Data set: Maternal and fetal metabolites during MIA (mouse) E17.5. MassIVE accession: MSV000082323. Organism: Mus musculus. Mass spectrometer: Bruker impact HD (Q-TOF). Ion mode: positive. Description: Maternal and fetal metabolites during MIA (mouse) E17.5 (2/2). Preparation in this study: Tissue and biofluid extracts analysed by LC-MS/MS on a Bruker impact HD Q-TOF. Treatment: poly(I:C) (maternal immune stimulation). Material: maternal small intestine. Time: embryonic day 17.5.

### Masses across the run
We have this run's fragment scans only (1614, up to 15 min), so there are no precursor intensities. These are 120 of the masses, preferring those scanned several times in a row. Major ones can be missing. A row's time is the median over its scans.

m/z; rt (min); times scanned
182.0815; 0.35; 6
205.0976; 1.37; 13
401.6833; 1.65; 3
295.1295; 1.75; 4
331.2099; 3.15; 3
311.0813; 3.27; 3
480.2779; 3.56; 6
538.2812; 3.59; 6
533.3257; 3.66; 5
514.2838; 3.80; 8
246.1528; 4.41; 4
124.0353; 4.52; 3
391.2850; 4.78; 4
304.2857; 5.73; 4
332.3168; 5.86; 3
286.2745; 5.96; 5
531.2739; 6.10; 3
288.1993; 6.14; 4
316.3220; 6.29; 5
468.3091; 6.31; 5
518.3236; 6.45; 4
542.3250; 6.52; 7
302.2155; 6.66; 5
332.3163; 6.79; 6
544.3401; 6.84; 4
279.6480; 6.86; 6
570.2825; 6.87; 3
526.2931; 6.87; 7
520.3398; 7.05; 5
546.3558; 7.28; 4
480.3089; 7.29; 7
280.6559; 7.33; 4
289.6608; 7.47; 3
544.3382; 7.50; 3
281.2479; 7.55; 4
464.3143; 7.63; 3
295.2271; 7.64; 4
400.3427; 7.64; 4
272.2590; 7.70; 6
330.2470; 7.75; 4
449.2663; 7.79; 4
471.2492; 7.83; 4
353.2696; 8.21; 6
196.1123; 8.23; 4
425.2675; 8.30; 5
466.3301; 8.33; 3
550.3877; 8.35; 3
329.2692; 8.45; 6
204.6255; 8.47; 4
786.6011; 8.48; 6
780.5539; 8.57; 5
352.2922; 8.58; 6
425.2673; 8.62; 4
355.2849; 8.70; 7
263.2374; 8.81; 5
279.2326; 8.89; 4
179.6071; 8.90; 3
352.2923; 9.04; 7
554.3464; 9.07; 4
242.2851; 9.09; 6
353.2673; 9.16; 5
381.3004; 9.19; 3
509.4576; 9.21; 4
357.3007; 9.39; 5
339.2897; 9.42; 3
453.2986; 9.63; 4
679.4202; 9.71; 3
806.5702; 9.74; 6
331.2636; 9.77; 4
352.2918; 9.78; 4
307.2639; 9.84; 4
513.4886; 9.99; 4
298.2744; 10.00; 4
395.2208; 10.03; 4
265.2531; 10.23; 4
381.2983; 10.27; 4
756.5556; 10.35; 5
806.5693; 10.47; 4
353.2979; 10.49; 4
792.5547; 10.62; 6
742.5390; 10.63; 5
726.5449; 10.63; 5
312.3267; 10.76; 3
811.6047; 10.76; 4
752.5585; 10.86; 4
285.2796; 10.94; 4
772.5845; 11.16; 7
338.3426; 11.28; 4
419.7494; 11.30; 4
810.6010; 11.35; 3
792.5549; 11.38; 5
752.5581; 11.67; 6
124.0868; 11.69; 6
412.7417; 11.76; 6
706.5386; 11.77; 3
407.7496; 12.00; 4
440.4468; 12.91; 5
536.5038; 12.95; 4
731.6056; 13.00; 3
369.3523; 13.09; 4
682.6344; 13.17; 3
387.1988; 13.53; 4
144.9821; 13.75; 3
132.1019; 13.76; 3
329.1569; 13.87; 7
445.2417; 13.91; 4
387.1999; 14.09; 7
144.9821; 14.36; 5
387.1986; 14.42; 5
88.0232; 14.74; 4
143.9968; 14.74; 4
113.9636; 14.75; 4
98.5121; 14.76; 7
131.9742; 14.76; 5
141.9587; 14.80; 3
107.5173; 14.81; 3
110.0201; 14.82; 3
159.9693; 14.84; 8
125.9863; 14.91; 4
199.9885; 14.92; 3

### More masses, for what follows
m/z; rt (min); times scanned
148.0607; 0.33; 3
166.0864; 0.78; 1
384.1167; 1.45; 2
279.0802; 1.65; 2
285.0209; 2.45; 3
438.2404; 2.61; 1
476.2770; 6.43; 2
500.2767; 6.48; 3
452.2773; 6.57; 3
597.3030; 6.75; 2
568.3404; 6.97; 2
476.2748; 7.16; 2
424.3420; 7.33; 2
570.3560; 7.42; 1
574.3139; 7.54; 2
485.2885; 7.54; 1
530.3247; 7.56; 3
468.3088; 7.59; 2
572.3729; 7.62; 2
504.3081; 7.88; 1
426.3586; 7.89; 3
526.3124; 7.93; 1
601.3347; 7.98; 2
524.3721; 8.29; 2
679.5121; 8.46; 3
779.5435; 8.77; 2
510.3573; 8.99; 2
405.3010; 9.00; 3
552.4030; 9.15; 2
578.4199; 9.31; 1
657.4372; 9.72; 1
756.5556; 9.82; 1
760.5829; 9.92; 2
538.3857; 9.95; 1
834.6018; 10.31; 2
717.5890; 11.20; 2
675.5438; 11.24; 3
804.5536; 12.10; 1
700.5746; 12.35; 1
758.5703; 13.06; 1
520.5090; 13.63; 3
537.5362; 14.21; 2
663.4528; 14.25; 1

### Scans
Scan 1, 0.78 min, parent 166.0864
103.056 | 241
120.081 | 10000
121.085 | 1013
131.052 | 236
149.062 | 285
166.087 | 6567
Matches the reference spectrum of Phenylalanine. Formula C9H11NO2, ion [M+H]+, structure NC(Cc1ccccc1)C(=O)O.
Annotated peaks: m/z 120.081 C8H10N+; m/z 166.087 precursor

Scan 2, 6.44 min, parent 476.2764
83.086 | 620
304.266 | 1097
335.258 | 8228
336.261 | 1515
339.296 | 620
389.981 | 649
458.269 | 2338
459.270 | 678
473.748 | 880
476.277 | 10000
lysophosphatidylethanolamine; LPE 18:3; C23H42NO7P; [M+H]+.
Annotated peaks: m/z 83.086 C6H11+; m/z 335.258 C21H35O3+; m/z 476.277 precursor

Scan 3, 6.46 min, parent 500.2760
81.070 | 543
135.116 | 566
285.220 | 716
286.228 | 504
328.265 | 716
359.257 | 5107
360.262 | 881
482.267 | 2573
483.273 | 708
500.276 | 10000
Lipid: LPE 20:5 (C25H42NO7P, [M+H]+).
Annotated peaks: m/z 81.070 C6H9+; m/z 285.220 C20H29O+; m/z 482.267 C25H41NO6P+; m/z 500.276 precursor

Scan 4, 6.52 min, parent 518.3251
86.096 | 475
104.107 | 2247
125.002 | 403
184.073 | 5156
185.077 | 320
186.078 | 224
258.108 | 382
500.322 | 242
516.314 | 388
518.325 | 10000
[M+H]+ of LPC 18:3, C26H48NO7P (rule-based lipid annotation).
Annotated peaks: m/z 86.096 C5H12N+; m/z 104.107 C5H14NO+; m/z 184.073 C5H15NO4P+; m/z 518.325 precursor

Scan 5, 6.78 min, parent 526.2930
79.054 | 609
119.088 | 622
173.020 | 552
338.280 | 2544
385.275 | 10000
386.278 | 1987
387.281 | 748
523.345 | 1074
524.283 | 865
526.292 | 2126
Fragments are those of a lysophosphatidylethanolamine. Mass fits LPE 22:6, C27H44NO7P, as [M+H]+. Double-bond position and branching are not determined.
Annotated peaks: m/z 79.054 C6H7+; m/z 173.020 C3H10O6P+; m/z 385.275 C25H37O3+; m/z 526.292 precursor

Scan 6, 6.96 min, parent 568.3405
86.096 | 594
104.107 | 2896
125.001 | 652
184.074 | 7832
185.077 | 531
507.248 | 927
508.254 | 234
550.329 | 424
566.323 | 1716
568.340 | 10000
Level 3: LPC 22:6 | C30H50NO7P | [M+H]+.
Annotated peaks: m/z 86.096 C5H12N+; m/z 104.107 C5H14NO+; m/z 125.001 C2H6O4P+; m/z 184.074 C5H15NO4P+; m/z 550.329 C30H49NO6P+; m/z 568.340 precursor

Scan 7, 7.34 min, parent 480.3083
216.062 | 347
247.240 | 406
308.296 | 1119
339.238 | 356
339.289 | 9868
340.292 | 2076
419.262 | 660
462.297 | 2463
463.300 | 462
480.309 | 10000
[M+H]+ of LPE 18:1, C23H46NO7P (rule-based lipid annotation). The chain is known only by its carbons and double bonds.
Annotated peaks: m/z 339.289 C21H39O3+; m/z 462.297 C23H45NO6P+; m/z 480.309 precursor

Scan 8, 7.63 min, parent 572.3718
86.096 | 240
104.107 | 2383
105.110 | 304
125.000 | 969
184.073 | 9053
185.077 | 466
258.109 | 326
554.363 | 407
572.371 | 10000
[M+H]+ of LPC 22:4, C30H54NO7P (rule-based lipid annotation).
Annotated peaks: m/z 104.107 C5H14NO+; m/z 125.000 C2H6O4P+; m/z 184.073 C5H15NO4P+; m/z 554.363 C30H53NO6P+; m/z 572.371 precursor

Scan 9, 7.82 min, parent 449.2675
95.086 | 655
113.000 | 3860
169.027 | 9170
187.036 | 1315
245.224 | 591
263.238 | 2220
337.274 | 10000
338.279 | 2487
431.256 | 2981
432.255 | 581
Tentatively CCCCCC=CCC=CCCCCCCCC(=O)OCC(O)COP(=O)(O)OC or a related isomer (C22H41O7P, [M+H]+).
Annotated peaks: m/z 95.086 C7H11+; m/z 113.000 CH6O4P+; m/z 169.027 C4H10O5P+; m/z 187.036 C4H12O6P+; m/z 263.238 C18H31O+; m/z 337.274 C21H37O3+; m/z 431.256 C22H40O6P+
Chance of each structure for C22H41O7P [M+H]+: CCCCCC=CCC=CCCCCCCCC(=O)OCC(O)COP(=O)(O)OC: 0.34; CCCCCC=CCC=CCCCCCCCC(=O)OC(CO)COP(=O)(O)OC (in silico): 0.04; not listed: 0.62

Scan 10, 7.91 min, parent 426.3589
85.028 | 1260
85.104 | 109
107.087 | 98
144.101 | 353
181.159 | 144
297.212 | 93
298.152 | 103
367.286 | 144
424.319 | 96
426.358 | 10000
CAR 18:1, C25H47NO4, [M+H]+; acylcarnitine by its class-specific fragments.
Annotated peaks: m/z 85.028 C4H5O2+; m/z 144.101 C7H14NO2+; m/z 181.159 C12H21O+; m/z 426.358 precursor

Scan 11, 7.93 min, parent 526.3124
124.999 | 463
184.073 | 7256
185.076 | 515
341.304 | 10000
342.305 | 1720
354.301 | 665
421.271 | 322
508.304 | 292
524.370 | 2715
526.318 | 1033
Lipid LPS 18:0 (C24H48NO9P, [M+H]+); chains and positions are not fixed.
Annotated peaks: m/z 124.999 C2H6O4P+; m/z 184.073 C5H15NO4P+; m/z 341.304 C21H41O3+; m/z 354.301 C21H40NO3+; m/z 526.318 precursor

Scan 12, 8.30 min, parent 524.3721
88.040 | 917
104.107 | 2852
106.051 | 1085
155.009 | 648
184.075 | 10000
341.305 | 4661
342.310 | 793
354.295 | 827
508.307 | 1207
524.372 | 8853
LPC 18:0, C26H54NO7P, [M+H]+; lysophosphatidylcholine by its class-specific fragments.
Annotated peaks: m/z 88.040 C3H6NO2+; m/z 104.107 C5H14NO+; m/z 106.051 C3H8NO3+; m/z 341.305 C21H41O3+; m/z 524.372 precursor

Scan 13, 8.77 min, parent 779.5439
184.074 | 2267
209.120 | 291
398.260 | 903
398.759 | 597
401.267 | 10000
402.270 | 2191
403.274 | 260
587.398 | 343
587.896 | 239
Tentatively the lipid MG 20:4 (C23H38O4, [2M+Na]+). This ion alone may not settle the call.
Annotated peaks: m/z 401.267 C23H38NaO4+

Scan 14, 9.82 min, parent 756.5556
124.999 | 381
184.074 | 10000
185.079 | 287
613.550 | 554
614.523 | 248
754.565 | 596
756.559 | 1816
Fragments are those of a phosphatidylcholine. Mass fits PC 34:3, C42H78NO8P, as [M+H]+.
Annotated peaks: m/z 184.074 C5H15NO4P+; m/z 756.559 precursor

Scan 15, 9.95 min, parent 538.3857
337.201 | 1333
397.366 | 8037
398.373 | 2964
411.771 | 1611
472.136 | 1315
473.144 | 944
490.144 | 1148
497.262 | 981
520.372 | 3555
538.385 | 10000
LPE 22:0, C27H56NO7P, [M+H]+; lysophosphatidylethanolamine by its class-specific fragments.

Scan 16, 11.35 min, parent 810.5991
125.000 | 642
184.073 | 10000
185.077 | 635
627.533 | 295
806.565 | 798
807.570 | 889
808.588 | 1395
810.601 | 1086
Fragments are those of a phosphatidylcholine. Mass fits PC 38:4, C46H84NO8P, as [M+H]+.
Annotated peaks: m/z 125.000 C2H6O4P+; m/z 184.073 C5H15NO4P+; m/z 810.601 precursor

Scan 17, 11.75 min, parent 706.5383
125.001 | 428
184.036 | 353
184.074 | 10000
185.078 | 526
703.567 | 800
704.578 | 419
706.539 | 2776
[M+H]+ of PC 30:0, C38H76NO8P (rule-based lipid annotation).
Annotated peaks: m/z 125.001 C2H6O4P+; m/z 184.074 C5H15NO4P+; m/z 706.539 precursor

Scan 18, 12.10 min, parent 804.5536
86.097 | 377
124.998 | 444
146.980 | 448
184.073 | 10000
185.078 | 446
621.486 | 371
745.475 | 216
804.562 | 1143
Lipid PC 38:7 (C46H78NO8P, [M+H]+); chains and positions are not fixed.
Annotated peaks: m/z 184.073 C5H15NO4P+; m/z 804.562 precursor

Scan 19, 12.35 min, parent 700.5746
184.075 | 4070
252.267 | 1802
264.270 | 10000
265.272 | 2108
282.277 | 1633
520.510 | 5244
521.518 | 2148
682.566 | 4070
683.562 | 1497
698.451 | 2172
hexosylceramide; HexCer 18:1;O2/16:0; C40H77NO8; [M+H]+.
Annotated peaks: m/z 264.270 C18H34N+; m/z 520.510 C34H66NO2+

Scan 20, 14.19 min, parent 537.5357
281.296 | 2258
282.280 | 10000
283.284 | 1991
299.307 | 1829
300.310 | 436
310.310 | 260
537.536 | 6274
Tentatively N-[2-(hexadecanoylamino)ethyl]hexadecanamide, CCCCCCCCCCCCCCCC(=O)NCCNC(=O)CCCCCCCCCCCCCCC or a related isomer (C34H68N2O2, [M+H]+).
Annotated peaks: m/z 281.296 C18H37N2+; m/z 282.280 C18H36NO+; m/z 299.307 C18H39N2O+; m/z 537.536 precursor
Chance of each structure for C34H68N2O2 [M+H]+: N-[2-(hexadecanoylamino)ethyl]hexadecanamide, CCCCCCCCCCCCCCCC(=O)NCCNC(=O)CCCCCCCCCCCCCCC: 0.40; not listed: 0.60

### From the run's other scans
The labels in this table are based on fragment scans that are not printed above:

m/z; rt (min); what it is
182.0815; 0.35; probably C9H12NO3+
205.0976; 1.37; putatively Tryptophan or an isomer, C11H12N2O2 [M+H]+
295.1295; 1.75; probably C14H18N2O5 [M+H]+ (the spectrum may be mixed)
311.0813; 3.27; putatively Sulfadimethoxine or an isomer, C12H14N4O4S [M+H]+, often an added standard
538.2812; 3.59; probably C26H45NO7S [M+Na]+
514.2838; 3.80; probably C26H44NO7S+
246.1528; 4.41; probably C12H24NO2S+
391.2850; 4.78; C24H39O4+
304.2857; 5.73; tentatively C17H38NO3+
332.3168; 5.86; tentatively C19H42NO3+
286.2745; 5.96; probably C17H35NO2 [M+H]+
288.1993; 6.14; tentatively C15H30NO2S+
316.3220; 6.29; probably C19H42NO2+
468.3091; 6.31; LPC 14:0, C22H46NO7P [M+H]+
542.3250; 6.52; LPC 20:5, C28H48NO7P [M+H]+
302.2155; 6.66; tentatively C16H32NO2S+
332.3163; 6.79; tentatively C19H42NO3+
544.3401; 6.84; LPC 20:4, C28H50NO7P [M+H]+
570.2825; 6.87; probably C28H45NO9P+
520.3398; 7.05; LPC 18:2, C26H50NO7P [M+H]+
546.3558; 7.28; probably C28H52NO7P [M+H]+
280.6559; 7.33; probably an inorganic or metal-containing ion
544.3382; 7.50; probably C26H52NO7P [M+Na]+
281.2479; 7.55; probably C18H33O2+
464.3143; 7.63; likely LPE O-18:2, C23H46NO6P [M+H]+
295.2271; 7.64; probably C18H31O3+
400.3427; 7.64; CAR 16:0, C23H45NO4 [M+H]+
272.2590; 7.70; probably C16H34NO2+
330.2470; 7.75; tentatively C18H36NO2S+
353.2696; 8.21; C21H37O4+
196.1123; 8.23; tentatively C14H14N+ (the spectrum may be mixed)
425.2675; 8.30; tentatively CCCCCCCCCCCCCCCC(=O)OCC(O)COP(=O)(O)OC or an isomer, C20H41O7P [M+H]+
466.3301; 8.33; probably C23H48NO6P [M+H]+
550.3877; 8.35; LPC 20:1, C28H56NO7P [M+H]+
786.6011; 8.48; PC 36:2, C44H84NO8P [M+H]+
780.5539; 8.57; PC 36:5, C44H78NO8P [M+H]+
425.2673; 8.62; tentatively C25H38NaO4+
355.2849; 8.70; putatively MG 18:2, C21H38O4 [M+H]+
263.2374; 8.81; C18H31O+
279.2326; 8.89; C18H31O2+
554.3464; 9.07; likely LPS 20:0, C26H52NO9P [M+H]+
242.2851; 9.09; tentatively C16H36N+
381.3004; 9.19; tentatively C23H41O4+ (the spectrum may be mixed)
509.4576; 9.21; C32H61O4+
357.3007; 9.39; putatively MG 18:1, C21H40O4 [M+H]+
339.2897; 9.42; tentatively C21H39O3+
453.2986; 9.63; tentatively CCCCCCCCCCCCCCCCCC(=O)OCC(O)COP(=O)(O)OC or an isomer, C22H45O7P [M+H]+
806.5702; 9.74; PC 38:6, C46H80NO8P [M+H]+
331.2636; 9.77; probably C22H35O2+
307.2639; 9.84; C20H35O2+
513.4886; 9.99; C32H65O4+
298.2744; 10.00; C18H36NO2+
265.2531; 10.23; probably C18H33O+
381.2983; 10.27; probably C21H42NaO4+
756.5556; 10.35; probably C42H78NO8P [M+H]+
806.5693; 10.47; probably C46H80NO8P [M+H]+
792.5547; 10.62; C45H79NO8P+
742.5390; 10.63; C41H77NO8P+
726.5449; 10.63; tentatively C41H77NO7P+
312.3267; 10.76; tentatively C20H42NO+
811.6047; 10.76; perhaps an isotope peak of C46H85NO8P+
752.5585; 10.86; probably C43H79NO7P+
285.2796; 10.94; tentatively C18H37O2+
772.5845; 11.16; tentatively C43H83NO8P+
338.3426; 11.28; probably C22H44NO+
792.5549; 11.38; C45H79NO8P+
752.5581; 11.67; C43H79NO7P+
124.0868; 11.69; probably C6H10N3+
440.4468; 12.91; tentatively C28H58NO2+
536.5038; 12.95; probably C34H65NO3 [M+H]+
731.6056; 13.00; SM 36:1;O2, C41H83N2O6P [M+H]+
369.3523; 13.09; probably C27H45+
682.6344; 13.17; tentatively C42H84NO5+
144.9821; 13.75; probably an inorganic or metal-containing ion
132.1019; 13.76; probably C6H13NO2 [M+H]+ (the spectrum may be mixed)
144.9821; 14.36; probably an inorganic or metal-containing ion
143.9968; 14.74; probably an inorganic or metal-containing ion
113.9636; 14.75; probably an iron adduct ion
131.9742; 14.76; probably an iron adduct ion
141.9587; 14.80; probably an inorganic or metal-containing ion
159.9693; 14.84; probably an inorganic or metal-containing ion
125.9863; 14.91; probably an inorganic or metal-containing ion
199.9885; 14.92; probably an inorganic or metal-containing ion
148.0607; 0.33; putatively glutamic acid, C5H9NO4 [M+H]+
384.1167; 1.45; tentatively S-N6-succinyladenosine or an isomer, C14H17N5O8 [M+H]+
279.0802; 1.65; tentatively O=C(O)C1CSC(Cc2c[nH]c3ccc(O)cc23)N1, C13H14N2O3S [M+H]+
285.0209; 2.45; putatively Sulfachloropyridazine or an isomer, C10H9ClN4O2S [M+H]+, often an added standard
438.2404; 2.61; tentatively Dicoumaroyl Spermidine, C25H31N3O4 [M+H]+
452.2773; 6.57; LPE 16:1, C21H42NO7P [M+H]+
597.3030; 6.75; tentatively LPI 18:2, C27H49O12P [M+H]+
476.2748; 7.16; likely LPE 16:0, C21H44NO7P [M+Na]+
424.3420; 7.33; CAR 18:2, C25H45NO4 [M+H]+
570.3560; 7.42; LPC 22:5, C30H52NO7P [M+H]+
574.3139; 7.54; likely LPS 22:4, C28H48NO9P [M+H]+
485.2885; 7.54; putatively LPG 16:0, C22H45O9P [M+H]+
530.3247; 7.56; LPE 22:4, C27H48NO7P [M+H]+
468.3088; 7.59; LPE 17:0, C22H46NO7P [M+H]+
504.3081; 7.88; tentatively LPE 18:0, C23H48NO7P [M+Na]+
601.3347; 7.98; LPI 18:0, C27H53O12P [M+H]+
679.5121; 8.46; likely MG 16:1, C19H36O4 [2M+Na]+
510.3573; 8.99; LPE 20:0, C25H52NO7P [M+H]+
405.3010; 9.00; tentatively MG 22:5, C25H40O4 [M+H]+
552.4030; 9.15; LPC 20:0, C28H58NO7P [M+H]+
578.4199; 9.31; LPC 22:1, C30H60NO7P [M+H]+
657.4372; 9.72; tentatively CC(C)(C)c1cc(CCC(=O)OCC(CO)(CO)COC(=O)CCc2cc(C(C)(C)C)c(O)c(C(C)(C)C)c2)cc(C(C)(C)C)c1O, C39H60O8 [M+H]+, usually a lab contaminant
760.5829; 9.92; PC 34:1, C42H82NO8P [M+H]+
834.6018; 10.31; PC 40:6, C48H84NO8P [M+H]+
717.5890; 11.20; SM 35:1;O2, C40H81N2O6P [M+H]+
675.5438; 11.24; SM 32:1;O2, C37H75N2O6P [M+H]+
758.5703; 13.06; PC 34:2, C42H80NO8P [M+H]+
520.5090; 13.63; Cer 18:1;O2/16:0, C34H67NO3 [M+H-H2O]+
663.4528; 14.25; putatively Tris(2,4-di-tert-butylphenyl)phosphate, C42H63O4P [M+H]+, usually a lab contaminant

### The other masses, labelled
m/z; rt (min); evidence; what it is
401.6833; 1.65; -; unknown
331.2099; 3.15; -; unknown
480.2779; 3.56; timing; probably [M+H-2H2O]+ of the molecule that gives 538.2812 (C26H45NO7S)
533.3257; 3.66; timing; probably [M+NH4]+ of the molecule that gives 538.2812 (C26H45NO7S)
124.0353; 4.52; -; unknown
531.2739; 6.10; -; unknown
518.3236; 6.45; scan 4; LPC 18:3, C26H48NO7P [M+H]+
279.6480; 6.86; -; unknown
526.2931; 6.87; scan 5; LPE 22:6, C27H44NO7P [M+H]+
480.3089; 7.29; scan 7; LPE 18:1, C23H46NO7P [M+H]+
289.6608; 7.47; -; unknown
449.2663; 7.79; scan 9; tentatively CCCCCC=CCC=CCCCCCCCC(=O)OCC(O)COP(=O)(O)OC or an isomer, C22H41O7P [M+H]+
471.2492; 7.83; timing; probably [M+Na]+ of the molecule that gives 449.2663 (tentatively CCCCCC=CCC=CCCCCCCCC(=O)OCC(O)COP(=O)(O)OC or an isomer)
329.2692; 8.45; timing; probably [M+H]+ of the molecule that gives 679.5121 (likely MG 16:1)
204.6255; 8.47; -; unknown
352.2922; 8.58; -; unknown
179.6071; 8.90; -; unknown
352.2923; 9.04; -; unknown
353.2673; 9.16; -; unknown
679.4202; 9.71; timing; probably [M+Na]+ of the molecule that gives 657.4372 (C39H60O8), usually a lab contaminant
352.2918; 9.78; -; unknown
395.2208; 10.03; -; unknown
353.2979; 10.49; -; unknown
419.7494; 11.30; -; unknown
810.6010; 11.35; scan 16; PC 38:4, C46H84NO8P [M+H]+
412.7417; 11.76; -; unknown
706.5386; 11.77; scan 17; PC 30:0, C38H76NO8P [M+H]+
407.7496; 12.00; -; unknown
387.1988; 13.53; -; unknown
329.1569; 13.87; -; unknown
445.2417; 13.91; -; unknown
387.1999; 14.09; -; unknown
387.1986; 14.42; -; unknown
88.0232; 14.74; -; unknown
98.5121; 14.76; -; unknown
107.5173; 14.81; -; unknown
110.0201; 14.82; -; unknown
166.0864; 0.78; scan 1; putatively Phenylalanine, C9H11NO2 [M+H]+
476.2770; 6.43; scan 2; LPE 18:3, C23H42NO7P [M+H]+
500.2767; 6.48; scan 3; LPE 20:5, C25H42NO7P [M+H]+
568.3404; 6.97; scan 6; LPC 22:6, C30H50NO7P [M+H]+
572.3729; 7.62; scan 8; LPC 22:4, C30H54NO7P [M+H]+
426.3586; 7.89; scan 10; CAR 18:1, C25H47NO4 [M+H]+
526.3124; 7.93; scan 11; LPS 18:0, C24H48NO9P [M+H]+
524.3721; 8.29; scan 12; LPC 18:0, C26H54NO7P [M+H]+
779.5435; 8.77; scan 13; tentatively MG 20:4, C23H38O4 [2M+Na]+
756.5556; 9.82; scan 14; PC 34:3, C42H78NO8P [M+H]+
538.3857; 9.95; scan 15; LPE 22:0, C27H56NO7P [M+H]+
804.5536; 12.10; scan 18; PC 38:7, C46H78NO8P [M+H]+
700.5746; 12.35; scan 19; HexCer 18:1;O2/16:0, C40H77NO8 [M+H]+
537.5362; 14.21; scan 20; tentatively N-[2-(hexadecanoylamino)ethyl]hexadecanamide or an isomer, C34H68N2O2 [M+H]+, usually a lab contaminant

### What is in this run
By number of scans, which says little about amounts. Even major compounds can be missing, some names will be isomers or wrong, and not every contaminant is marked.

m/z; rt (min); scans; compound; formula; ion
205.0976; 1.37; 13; putatively Tryptophan or an isomer; C11H12N2O2; [M+H]+
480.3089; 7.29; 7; LPE 18:1; C23H46NO7P; [M+H]+
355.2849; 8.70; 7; putatively MG 18:2; C21H38O4; [M+H]+
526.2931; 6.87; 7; LPE 22:6; C27H44NO7P; [M+H]+
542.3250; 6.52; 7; LPC 20:5; C28H48NO7P; [M+H]+
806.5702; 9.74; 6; PC 38:6; C46H80NO8P; [M+H]+
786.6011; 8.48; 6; PC 36:2; C44H84NO8P; [M+H]+
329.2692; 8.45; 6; likely MG 16:1; C19H36O4; probably [M+H]+
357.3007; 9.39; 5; putatively MG 18:1; C21H40O4; [M+H]+
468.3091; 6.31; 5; LPC 14:0; C22H46NO7P; [M+H]+
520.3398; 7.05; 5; LPC 18:2; C26H50NO7P; [M+H]+
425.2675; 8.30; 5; tentatively CCCCCCCCCCCCCCCC(=O)OCC(O)COP(=O)(O)OC or an isomer; C20H41O7P; [M+H]+
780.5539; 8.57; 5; PC 36:5; C44H78NO8P; [M+H]+
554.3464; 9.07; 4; likely LPS 20:0; C26H52NO9P; [M+H]+
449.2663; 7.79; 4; tentatively CCCCCC=CCC=CCCCCCCCC(=O)OCC(O)COP(=O)(O)OC or an isomer; C22H41O7P; [M+H]+
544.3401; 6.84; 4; LPC 20:4; C28H50NO7P; [M+H]+
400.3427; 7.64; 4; CAR 16:0; C23H45NO4; [M+H]+
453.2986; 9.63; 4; tentatively CCCCCCCCCCCCCCCCCC(=O)OCC(O)COP(=O)(O)OC or an isomer; C22H45O7P; [M+H]+
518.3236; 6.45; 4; LPC 18:3; C26H48NO7P; [M+H]+
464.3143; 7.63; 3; likely LPE O-18:2; C23H46NO6P; [M+H]+
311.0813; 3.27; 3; putatively Sulfadimethoxine or an isomer, often an added standard; C12H14N4O4S; [M+H]+
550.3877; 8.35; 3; LPC 20:1; C28H56NO7P; [M+H]+
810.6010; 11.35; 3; PC 38:4; C46H84NO8P; [M+H]+
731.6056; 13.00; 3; SM 36:1;O2; C41H83N2O6P; [M+H]+
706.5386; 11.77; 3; PC 30:0; C38H76NO8P; [M+H]+
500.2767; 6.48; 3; LPE 20:5; C25H42NO7P; [M+H]+
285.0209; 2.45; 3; putatively Sulfachloropyridazine or an isomer, often an added standard; C10H9ClN4O2S; [M+H]+
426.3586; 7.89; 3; CAR 18:1; C25H47NO4; [M+H]+
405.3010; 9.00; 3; tentatively MG 22:5; C25H40O4; [M+H]+
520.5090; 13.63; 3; Cer 18:1;O2/16:0; C34H67NO3; [M+H-H2O]+
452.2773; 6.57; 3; LPE 16:1; C21H42NO7P; [M+H]+
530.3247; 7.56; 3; LPE 22:4; C27H48NO7P; [M+H]+
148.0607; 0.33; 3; putatively glutamic acid; C5H9NO4; [M+H]+
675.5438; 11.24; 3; SM 32:1;O2; C37H75N2O6P; [M+H]+
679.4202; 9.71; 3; tentatively CC(C)(C)c1cc(CCC(=O)OCC(CO)(CO)COC(=O)CCc2cc(C(C)(C)C)c(O)c(C(C)(C)C)c2)cc(C(C)(C)C)c1O, usually a lab contaminant; C39H60O8; probably [M+Na]+
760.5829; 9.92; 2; PC 34:1; C42H82NO8P; [M+H]+
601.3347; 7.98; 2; LPI 18:0; C27H53O12P; [M+H]+
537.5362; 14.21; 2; tentatively N-[2-(hexadecanoylamino)ethyl]hexadecanamide or an isomer, usually a lab contaminant; C34H68N2O2; [M+H]+
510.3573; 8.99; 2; LPE 20:0; C25H52NO7P; [M+H]+
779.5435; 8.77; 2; tentatively MG 20:4; C23H38O4; [2M+Na]+
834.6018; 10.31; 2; PC 40:6; C48H84NO8P; [M+H]+
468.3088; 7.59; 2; LPE 17:0; C22H46NO7P; [M+H]+
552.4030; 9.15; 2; LPC 20:0; C28H58NO7P; [M+H]+
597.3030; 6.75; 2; tentatively LPI 18:2; C27H49O12P; [M+H]+
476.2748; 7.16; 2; likely LPE 16:0; C21H44NO7P; [M+Na]+
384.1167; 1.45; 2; tentatively S-N6-succinyladenosine or an isomer; C14H17N5O8; [M+H]+
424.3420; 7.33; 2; CAR 18:2; C25H45NO4; [M+H]+
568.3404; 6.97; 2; LPC 22:6; C30H50NO7P; [M+H]+
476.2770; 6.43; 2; LPE 18:3; C23H42NO7P; [M+H]+
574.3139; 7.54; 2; likely LPS 22:4; C28H48NO9P; [M+H]+
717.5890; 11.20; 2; SM 35:1;O2; C40H81N2O6P; [M+H]+
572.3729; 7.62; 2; LPC 22:4; C30H54NO7P; [M+H]+
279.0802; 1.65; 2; tentatively O=C(O)C1CSC(Cc2c[nH]c3ccc(O)cc23)N1; C13H14N2O3S; [M+H]+
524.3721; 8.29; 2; LPC 18:0; C26H54NO7P; [M+H]+
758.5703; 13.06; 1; PC 34:2; C42H80NO8P; [M+H]+
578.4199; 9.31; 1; LPC 22:1; C30H60NO7P; [M+H]+
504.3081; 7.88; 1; tentatively LPE 18:0; C23H48NO7P; [M+Na]+
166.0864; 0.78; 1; putatively Phenylalanine; C9H11NO2; [M+H]+
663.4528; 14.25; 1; putatively Tris(2,4-di-tert-butylphenyl)phosphate, usually a lab contaminant; C42H63O4P; [M+H]+
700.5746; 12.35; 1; HexCer 18:1;O2/16:0; C40H77NO8; [M+H]+
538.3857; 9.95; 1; LPE 22:0; C27H56NO7P; [M+H]+
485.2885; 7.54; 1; putatively LPG 16:0; C22H45O9P; [M+H]+
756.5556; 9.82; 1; PC 34:3; C42H78NO8P; [M+H]+
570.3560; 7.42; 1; LPC 22:5; C30H52NO7P; [M+H]+
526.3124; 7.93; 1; LPS 18:0; C24H48NO9P; [M+H]+
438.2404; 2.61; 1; tentatively Dicoumaroyl Spermidine; C25H31N3O4; [M+H]+
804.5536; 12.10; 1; PC 38:7; C46H78NO8P; [M+H]+